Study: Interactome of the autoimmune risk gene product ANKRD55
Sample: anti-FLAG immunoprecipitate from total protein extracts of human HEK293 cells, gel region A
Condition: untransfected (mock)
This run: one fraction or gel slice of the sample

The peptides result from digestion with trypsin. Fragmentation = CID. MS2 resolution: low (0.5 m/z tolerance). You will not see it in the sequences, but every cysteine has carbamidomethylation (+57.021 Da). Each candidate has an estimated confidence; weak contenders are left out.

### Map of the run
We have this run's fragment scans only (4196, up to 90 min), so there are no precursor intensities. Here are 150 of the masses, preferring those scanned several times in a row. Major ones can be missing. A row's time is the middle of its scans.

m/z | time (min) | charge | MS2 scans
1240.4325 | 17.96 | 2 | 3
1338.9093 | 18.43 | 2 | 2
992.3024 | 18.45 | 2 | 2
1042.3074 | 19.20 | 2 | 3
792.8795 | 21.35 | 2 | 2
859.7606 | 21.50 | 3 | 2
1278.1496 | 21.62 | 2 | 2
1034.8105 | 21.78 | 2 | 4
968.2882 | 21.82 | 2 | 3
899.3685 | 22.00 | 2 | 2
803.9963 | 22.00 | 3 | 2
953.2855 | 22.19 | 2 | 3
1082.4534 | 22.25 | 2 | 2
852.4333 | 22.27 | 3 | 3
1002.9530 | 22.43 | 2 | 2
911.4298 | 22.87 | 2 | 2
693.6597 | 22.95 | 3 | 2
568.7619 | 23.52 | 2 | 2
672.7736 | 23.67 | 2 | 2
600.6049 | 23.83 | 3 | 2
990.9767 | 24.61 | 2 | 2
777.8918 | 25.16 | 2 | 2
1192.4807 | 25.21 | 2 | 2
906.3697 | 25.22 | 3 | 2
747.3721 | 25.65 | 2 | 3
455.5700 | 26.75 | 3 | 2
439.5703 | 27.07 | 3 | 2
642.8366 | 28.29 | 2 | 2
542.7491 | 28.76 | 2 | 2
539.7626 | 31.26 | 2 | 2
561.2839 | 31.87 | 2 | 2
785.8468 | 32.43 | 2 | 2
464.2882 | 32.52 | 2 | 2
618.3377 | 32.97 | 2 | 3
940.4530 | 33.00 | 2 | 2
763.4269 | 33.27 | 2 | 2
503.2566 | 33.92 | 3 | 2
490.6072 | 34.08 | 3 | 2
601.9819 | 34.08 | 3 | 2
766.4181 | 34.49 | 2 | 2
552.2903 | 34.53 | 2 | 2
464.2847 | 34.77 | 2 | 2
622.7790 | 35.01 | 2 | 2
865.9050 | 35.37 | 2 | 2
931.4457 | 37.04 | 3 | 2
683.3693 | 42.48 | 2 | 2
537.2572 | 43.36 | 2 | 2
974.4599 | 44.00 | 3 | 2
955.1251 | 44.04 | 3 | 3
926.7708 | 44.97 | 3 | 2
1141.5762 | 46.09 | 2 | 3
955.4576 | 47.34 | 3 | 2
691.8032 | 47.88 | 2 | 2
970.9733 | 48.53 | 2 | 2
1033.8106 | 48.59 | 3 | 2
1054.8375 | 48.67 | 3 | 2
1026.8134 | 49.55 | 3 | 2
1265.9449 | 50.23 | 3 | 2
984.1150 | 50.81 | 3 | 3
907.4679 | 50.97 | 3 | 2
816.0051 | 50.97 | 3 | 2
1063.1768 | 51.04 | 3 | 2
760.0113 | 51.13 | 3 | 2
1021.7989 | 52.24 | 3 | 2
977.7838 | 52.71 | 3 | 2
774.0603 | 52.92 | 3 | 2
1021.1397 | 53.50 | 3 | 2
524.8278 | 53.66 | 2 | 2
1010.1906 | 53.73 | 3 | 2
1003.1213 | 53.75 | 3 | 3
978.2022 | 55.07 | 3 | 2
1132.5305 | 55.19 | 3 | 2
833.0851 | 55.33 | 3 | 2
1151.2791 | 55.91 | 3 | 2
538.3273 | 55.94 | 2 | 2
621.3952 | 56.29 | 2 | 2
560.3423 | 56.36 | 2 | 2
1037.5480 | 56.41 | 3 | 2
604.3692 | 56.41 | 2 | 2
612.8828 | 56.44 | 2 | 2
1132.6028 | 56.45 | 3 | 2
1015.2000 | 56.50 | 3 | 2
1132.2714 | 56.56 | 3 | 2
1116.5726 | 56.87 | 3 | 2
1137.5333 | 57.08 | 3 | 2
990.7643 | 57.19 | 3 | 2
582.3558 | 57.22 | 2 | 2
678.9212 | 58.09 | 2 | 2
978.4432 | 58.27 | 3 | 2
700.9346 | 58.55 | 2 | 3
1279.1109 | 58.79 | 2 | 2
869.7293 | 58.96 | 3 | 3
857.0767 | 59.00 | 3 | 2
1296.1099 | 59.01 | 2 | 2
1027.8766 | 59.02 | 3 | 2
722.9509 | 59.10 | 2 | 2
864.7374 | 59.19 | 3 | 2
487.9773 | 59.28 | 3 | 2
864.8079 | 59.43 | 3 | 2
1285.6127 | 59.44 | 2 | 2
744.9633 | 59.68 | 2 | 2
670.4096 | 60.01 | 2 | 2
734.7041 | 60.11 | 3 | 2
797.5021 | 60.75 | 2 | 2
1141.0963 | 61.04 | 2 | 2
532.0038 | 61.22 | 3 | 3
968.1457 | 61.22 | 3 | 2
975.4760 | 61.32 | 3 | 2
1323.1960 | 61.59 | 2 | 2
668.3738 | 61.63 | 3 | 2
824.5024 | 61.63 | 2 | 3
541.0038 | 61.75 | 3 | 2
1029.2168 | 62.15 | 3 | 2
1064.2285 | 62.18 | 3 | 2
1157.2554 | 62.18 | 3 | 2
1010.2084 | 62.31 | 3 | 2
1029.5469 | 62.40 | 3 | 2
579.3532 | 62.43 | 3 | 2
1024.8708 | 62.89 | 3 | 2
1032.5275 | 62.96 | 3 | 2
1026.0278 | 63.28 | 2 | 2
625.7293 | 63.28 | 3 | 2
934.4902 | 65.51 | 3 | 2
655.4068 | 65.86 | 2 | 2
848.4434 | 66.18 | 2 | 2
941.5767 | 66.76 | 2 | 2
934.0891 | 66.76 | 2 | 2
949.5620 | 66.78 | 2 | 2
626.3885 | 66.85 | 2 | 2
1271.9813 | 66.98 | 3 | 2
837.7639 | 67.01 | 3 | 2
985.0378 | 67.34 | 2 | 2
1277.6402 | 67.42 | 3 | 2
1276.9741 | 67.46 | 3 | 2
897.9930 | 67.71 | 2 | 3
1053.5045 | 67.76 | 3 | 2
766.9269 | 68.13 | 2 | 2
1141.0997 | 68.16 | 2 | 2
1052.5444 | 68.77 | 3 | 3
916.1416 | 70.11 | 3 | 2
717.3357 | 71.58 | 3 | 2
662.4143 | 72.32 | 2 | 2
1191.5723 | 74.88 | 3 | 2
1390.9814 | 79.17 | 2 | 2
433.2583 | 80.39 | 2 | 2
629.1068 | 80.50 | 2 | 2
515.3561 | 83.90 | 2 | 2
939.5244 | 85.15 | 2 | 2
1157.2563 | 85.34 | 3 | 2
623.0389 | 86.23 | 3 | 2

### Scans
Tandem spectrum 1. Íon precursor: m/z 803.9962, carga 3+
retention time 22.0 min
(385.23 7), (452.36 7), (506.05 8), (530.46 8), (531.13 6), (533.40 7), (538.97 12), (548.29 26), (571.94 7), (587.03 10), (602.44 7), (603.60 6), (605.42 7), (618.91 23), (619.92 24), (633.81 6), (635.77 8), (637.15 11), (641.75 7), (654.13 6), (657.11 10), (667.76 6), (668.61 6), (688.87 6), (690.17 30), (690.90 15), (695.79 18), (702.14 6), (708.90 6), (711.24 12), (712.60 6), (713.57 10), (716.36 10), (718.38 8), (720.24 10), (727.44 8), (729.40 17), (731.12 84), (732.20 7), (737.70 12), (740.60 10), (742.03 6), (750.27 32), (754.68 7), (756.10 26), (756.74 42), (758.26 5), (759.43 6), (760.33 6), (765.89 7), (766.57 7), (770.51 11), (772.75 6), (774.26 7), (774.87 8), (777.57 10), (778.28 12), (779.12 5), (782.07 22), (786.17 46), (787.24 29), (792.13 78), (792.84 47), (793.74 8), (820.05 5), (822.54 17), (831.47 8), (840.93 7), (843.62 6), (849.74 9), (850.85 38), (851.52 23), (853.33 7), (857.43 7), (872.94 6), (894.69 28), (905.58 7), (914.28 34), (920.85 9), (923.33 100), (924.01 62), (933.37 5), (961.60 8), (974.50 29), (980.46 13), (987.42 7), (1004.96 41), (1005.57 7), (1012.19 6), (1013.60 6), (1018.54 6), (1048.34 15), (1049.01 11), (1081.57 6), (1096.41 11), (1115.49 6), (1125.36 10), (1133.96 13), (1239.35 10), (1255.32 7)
Peptide call: GSGGGSYGSGGGGGGHGSYGSGSSSGGYR (firm)
From: Keratin, type II cytoskeletal 1 (KRT1, P04264) (or a close relative), a common contaminant
Peak labels: 452.36 y4 | 548.29 b7-H2O | 770.51 y8 | 777.57 b20++ | 822.54 y19++ | 849.74 b22++ | 850.85 y20++ | 857.43 y9 | 894.69 y21++ | 914.28 y10 | 923.33 y22++ | 1048.34 y24++ | 1133.96 y27++

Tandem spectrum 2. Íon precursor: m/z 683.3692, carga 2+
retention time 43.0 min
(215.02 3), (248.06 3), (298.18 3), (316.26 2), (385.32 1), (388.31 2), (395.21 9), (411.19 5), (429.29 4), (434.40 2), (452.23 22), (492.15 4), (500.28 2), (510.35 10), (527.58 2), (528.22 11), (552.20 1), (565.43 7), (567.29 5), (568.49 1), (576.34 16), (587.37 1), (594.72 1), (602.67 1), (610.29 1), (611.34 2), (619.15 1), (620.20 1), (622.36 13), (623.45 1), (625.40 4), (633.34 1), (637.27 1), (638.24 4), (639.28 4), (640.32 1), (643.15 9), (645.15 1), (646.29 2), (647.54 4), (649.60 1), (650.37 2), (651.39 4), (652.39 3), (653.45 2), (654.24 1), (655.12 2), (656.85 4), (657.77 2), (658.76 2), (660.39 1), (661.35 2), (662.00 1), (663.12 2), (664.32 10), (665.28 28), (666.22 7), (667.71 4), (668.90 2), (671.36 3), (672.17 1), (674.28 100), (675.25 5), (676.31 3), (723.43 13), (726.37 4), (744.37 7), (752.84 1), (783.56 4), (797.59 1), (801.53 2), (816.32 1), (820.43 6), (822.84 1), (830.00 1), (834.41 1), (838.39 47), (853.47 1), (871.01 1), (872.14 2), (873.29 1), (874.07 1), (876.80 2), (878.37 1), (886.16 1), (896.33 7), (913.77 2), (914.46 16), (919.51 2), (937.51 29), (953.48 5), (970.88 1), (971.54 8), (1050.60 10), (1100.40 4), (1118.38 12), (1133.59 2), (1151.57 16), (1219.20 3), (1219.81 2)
Peptide call: TLTIVDTGIGM[Oxidation]TK (tentative); TLTLVDTGIGM[Oxidation]TK (tentative)
These differ only by I and L, which have the same mass.
From: Heat shock protein HSP 90-beta (HSP90AB1, P08238) (or a close relative)
Peak labels, taking the likeliest candidate: 215.02 b2 | 248.06 y2 | 298.18 b3-H2O | 316.26 b3 | 395.21 y3 | 429.29 b4 | 452.23 y4 | 510.35 b5-H2O | 528.22 b5 | 565.43 y5 | 576.34 y11++ | 622.36 y6 | 623.45 y6 13C | 625.40 b6-H2O | 674.28 prec-H2O++ | 723.43 y7 | 726.37 b7-H2O | 744.37 b7 | 783.56 b8-H2O | 801.53 b8 | 820.43 y8-H2O | 838.39 y8 | 914.46 b9 | 919.51 y9-H2O | 937.51 y9 | 953.48 b10-H2O | 971.54 b10 | 1050.60 y10 | 1151.57 y11

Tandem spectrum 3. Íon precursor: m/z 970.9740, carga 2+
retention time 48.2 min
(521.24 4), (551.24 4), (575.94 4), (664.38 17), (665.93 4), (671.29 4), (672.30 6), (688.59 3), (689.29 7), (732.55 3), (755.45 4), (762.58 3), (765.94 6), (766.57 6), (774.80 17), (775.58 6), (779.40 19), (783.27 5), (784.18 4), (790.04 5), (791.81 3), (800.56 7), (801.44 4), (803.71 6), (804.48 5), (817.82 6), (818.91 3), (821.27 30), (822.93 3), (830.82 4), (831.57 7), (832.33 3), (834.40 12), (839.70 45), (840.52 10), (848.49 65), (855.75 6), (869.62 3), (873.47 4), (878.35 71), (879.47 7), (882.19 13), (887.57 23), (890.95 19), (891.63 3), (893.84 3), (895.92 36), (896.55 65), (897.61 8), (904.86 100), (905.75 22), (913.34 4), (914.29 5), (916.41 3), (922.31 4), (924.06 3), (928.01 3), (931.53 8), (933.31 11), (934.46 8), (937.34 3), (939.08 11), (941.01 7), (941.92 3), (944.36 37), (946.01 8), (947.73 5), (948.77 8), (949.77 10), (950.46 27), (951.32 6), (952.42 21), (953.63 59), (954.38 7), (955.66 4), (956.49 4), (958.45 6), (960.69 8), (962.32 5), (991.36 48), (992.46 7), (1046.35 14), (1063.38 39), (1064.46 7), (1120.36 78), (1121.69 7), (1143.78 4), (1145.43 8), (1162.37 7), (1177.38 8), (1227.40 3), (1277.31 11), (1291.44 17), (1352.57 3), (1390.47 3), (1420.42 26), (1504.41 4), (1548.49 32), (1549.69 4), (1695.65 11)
Peptide call: LGEHNIDVLEGNEQFIN (firm)
From: Trypsin (P00761, Sus scrofa), a common contaminant
Peak labels: 521.24 y4 | 551.24 b5 | 664.38 b6 | 774.80 b14++ | 779.40 b7 | 821.27 y7 | 848.49 b15++ | 878.35 b8 | 879.47 b8 13C | 904.86 b16++ | 933.31 y8-NH3 | 934.46 y8-NH3 13C | 950.46 y8 | 951.32 y8 13C | 991.36 b9 | 992.46 b9 13C | 1046.35 y9-NH3 | 1063.38 y9 | 1064.46 y9 13C | 1120.36 b10 | 1145.43 y10-NH3 | 1162.37 y10 | 1177.38 b11 | 1277.31 y11 | 1291.44 b12 | 1390.47 y12 | 1420.42 b13 | 1548.49 b14 | 1695.65 b15

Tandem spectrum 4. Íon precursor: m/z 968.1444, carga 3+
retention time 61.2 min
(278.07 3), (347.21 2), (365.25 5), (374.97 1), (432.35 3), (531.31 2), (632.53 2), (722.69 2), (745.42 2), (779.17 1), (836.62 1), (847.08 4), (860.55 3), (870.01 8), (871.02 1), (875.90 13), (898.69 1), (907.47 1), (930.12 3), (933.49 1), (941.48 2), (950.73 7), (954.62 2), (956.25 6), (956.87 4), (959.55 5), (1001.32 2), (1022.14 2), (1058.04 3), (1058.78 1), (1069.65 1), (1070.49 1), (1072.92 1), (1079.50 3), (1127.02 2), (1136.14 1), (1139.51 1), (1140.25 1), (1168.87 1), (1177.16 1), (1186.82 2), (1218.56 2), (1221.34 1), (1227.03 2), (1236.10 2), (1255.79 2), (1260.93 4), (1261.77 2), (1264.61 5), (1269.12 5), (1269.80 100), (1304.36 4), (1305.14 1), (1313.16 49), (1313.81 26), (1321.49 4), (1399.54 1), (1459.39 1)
Peptide call: NYSPYYNTIDDLKDQIVDLTVGNNK (firm)
From: Keratin, type I cytoskeletal 9 (KRT9, P35527) (or a close relative), a common contaminant
Peak labels: 278.07 b2 | 365.25 b3 | 432.35 y4 | 745.42 y7 | 847.08 y22+++ | 860.55 y8 | 870.01 y23-H2O+++ | 875.90 y23+++ | 950.73 y17++ | 959.55 y9 | 1001.32 y18++ | 1058.04 y19++ | 1079.50 b18++ | 1236.10 b21++ | 1255.79 b22-H2O++ | 1260.93 y22-H2O++ | 1264.61 b22++ | 1269.80 y22++ | 1304.36 y23-H2O++ | 1313.16 y23++

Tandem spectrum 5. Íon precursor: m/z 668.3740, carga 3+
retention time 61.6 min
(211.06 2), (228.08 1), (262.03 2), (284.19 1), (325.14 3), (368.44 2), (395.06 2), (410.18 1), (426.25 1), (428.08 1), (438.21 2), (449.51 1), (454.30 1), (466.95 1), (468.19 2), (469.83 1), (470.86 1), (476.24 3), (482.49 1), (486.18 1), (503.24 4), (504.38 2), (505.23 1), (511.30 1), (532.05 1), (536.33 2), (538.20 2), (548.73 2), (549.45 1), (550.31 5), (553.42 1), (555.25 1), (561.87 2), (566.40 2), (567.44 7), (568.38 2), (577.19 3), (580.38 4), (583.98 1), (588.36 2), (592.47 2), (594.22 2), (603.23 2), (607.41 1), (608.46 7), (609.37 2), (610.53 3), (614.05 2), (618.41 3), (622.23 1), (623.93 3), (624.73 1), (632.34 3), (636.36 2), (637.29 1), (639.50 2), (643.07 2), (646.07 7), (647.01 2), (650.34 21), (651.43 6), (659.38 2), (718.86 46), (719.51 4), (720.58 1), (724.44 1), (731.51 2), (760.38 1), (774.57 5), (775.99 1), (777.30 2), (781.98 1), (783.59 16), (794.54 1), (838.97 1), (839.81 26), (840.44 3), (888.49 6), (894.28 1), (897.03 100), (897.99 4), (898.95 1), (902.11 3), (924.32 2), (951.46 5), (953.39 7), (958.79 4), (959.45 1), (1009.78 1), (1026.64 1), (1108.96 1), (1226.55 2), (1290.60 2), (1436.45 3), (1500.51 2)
Peptide call: PINLEPIFQGYIDSLKR (firm)
From: Keratin, type II cytoskeletal 2 epidermal (KRT2, P35908) (or a close relative), a common contaminant
Peak labels: 211.06 b2 | 325.14 b3 | 438.21 b4 | 476.24 y8++ | 503.24 y4 | 504.38 y4 13C | 550.31 b5-NH3 | 567.44 b5 | 568.38 b5 13C | 614.05 y10++ | 618.41 y5 | 718.86 y12++ | 774.57 y13-H2O++ | 777.30 b7 | 783.59 y13++ | 839.81 y14++ | 897.03 y15++ | 924.32 b8 | 951.46 y8 | 953.39 y16++

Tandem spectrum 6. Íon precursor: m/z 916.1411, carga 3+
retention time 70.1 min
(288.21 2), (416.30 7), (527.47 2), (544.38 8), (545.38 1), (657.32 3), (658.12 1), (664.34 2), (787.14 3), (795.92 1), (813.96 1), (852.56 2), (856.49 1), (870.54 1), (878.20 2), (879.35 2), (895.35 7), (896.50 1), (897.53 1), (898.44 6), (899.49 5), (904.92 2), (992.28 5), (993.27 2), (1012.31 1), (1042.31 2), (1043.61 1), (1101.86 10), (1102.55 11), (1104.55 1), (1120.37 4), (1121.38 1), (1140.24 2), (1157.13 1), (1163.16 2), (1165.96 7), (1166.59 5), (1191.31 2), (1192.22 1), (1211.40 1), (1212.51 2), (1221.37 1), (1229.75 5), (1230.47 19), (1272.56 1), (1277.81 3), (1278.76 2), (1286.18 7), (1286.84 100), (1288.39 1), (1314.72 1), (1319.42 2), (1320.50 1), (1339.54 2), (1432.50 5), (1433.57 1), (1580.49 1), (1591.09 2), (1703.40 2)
Peptide call: YCVQLSQIQAQISALEEQLQQIR (good)
From: Keratin, type I cytoskeletal 10 (KRT10, P13645) (or a close relative), a common contaminant
Peak labels: 288.21 y2 | 416.30 y3 | 544.38 y4 | 545.38 y4 13C | 657.32 y5 | 664.34 b5 | 852.56 b15++ | 879.35 b7 | 992.28 b8 | 993.27 b8 13C | 1101.86 b19++ | 1120.37 b9 | 1121.38 b9 13C | 1165.96 b20++ | 1191.31 b10 | 1192.22 b10 13C | 1230.47 b21++ | 1277.81 b22-H2O++ | 1286.84 b22++ | 1432.50 b12 | 1433.57 b12 13C

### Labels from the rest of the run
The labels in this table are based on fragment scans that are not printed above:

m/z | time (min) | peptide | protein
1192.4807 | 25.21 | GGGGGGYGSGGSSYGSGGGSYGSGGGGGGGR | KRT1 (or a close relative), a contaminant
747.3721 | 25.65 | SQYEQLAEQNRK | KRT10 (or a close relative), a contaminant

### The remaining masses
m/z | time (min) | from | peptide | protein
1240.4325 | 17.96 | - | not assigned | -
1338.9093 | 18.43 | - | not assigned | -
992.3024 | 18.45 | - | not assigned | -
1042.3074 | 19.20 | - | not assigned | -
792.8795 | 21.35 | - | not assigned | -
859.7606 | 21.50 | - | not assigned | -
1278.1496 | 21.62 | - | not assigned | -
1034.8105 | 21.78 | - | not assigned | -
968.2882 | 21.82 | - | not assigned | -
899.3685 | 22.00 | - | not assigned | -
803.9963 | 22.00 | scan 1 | GSGGGSYGSGGGGGGHGSYGSGSSSGGYR | KRT1 (or a close relative), a contaminant
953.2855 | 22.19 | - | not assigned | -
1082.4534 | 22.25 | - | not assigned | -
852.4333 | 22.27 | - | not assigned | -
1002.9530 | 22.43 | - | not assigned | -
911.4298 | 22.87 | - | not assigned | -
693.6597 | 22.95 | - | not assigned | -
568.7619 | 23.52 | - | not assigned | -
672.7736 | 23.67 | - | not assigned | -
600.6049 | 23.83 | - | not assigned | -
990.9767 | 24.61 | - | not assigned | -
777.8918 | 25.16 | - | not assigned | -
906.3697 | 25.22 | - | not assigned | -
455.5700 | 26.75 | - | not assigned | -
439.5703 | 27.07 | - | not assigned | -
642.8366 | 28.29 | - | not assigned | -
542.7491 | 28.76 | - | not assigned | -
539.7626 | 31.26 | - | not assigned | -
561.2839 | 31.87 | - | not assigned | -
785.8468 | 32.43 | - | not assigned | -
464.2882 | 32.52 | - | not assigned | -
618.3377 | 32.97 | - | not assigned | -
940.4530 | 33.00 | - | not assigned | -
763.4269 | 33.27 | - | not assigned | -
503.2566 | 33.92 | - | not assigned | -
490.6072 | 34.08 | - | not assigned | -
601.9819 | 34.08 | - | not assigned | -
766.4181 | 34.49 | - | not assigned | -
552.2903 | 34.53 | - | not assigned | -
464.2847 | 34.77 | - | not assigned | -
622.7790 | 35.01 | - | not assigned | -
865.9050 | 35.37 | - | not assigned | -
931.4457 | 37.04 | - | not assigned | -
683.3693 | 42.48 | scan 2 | TLTIVDTGIGM[Oxidation]TK (I or L uncertain) | HSP90AB1 (or a close relative)
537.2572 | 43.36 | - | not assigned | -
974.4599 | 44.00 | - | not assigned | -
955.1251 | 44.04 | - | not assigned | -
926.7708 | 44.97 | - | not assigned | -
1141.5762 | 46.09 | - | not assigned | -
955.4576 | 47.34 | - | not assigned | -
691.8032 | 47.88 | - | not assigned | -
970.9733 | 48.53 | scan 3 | LGEHNIDVLEGNEQFIN | Trypsin (P00761) of Sus scrofa, a contaminant
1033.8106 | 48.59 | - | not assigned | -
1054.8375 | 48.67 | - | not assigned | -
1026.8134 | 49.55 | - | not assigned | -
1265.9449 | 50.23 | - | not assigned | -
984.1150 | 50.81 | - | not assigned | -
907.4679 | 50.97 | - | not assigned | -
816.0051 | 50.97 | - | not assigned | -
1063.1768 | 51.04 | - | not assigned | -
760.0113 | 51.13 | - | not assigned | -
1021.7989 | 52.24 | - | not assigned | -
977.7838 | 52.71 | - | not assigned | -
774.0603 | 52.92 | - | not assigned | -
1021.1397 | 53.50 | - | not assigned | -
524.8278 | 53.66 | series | probably a PEG-type polymer or detergent, one of a series with steps of C2H4O | -
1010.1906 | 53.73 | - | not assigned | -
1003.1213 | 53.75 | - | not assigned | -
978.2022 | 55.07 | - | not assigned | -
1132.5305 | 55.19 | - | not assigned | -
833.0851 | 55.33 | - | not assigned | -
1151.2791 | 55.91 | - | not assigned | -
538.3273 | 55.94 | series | probably a PEG-type polymer or detergent, one of a series with steps of C2H4O | -
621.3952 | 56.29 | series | probably a PEG-type polymer or detergent, one of a series with steps of C2H4O | -
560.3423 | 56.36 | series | probably a PEG-type polymer or detergent, one of a series with steps of C2H4O | -
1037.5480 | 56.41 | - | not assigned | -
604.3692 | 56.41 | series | probably a PEG-type polymer or detergent, one of a series with steps of C2H4O | -
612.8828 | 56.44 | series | probably a PEG-type polymer or detergent, one of a series with steps of C2H4O | -
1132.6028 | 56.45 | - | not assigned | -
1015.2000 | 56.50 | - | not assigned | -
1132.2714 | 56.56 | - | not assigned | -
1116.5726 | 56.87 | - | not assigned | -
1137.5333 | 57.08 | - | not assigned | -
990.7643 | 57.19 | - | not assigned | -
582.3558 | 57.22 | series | probably a PEG-type polymer or detergent, one of a series with steps of C2H4O | -
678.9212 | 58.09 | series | probably a PEG-type polymer or detergent, one of a series with steps of C2H4O | -
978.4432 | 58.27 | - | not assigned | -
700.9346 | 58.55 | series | probably a PEG-type polymer or detergent, one of a series with steps of C2H4O | -
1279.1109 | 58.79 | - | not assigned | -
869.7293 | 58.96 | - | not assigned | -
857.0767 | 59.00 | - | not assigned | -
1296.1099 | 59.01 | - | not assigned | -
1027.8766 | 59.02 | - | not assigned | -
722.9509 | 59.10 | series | probably a PEG-type polymer or detergent, one of a series with steps of C2H4O | -
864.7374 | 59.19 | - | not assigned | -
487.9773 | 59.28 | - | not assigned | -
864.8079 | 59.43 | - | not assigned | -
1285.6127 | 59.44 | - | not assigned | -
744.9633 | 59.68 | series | probably a PEG-type polymer or detergent, one of a series with steps of C2H4O | -
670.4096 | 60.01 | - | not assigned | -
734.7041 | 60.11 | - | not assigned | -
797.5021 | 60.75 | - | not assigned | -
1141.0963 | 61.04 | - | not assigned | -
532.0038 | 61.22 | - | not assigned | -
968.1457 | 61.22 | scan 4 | NYSPYYNTIDDLKDQIVDLTVGNNK | KRT9 (or a close relative), a contaminant
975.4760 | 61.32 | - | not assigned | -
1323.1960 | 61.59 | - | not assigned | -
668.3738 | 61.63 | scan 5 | PINLEPIFQGYIDSLKR | KRT2 (or a close relative), a contaminant
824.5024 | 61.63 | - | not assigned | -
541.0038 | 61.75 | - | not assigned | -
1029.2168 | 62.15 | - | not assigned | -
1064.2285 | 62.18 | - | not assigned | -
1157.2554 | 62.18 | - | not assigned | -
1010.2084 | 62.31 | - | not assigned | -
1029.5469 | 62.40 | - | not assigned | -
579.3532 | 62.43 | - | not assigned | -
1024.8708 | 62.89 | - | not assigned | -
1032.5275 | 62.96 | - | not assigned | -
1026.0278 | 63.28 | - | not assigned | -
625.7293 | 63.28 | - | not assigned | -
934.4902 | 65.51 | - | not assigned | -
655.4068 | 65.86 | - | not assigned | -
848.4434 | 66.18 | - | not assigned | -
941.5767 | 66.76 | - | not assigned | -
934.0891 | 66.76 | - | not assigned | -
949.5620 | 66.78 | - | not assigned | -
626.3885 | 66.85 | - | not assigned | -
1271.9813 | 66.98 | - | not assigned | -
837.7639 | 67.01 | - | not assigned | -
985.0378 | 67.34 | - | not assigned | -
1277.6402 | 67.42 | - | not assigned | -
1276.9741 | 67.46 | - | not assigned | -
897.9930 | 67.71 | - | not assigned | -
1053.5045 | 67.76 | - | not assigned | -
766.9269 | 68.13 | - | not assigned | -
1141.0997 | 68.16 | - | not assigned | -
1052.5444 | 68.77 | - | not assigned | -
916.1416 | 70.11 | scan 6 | YCVQLSQIQAQISALEEQLQQIR | KRT10 (or a close relative), a contaminant
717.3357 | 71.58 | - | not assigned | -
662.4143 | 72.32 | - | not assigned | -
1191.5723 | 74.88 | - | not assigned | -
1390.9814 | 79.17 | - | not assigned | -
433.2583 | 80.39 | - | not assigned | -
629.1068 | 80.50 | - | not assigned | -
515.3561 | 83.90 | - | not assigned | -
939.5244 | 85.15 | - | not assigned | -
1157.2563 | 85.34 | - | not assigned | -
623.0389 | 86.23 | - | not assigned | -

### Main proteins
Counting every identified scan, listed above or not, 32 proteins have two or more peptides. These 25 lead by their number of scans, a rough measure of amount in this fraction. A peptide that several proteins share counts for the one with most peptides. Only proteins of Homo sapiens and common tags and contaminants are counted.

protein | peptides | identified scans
Keratin, type I cytoskeletal 10 (KRT10, P13645), a common contaminant | 29 | 46
Keratin, type I cytoskeletal 9 (KRT9, P35527), a common contaminant | 26 | 39
Keratin, type II cytoskeletal 1 (KRT1, P04264), a common contaminant | 27 | 38
Trypsin (P00761, Sus scrofa), a common contaminant | 14 | 38
Keratin, type II cytoskeletal 2 epidermal (KRT2, P35908), a common contaminant | 22 | 28
Keratin, type I cytoskeletal 14 (KRT14, P02533), a common contaminant | 15 | 16
Keratin, type II cytoskeletal 5 (KRT5, P13647), a common contaminant | 12 | 12
Keratin, type II cytoskeletal 6A (KRT6A, P02538), a common contaminant | 8 | 8
Heat shock protein HSP 90-beta (HSP90AB1, P08238) | 8 | 8
Ankyrin repeat domain-containing protein 55 (ANKRD55, Q3KP44) | 5 | 6
Keratin, type I cytoskeletal 16 (KRT16, P08779), a common contaminant | 5 | 6
Albumin (ALB, P02768) | 4 | 4
C-1-tetrahydrofolate synthase, cytoplasmic (MTHFD1, P11586) | 4 | 4
Clathrin heavy chain 1 (CLTC, Q00610) | 4 | 4
Bifunctional glutamate/proline--tRNA ligase (EPRS1, P07814) | 4 | 4
Heat shock protein HSP 90-alpha (HSP90AA1, P07900) | 3 | 3
Poly [ADP-ribose] polymerase 1 (PARP1, P09874) | 3 | 3
Collagen alpha-1(I) chain (COL1A1, P02452) | 3 | 3
Elongation factor 2 (EEF2, P13639) | 3 | 3
Keratin, type I cytoskeletal 13 (KRT13, P13646), a common contaminant | 3 | 3
Calnexin (CANX, P27824) | 2 | 3
Sodium/potassium-transporting ATPase subunit alpha-1 (ATP1A1, P05023) (or a close relative) | 2 | 2
Serpin B3 (SERPINB3, P29508) | 2 | 2
ATP-dependent RNA helicase A (DHX9, Q08211) | 2 | 2
Nucleolin (NCL, P19338) | 2 | 2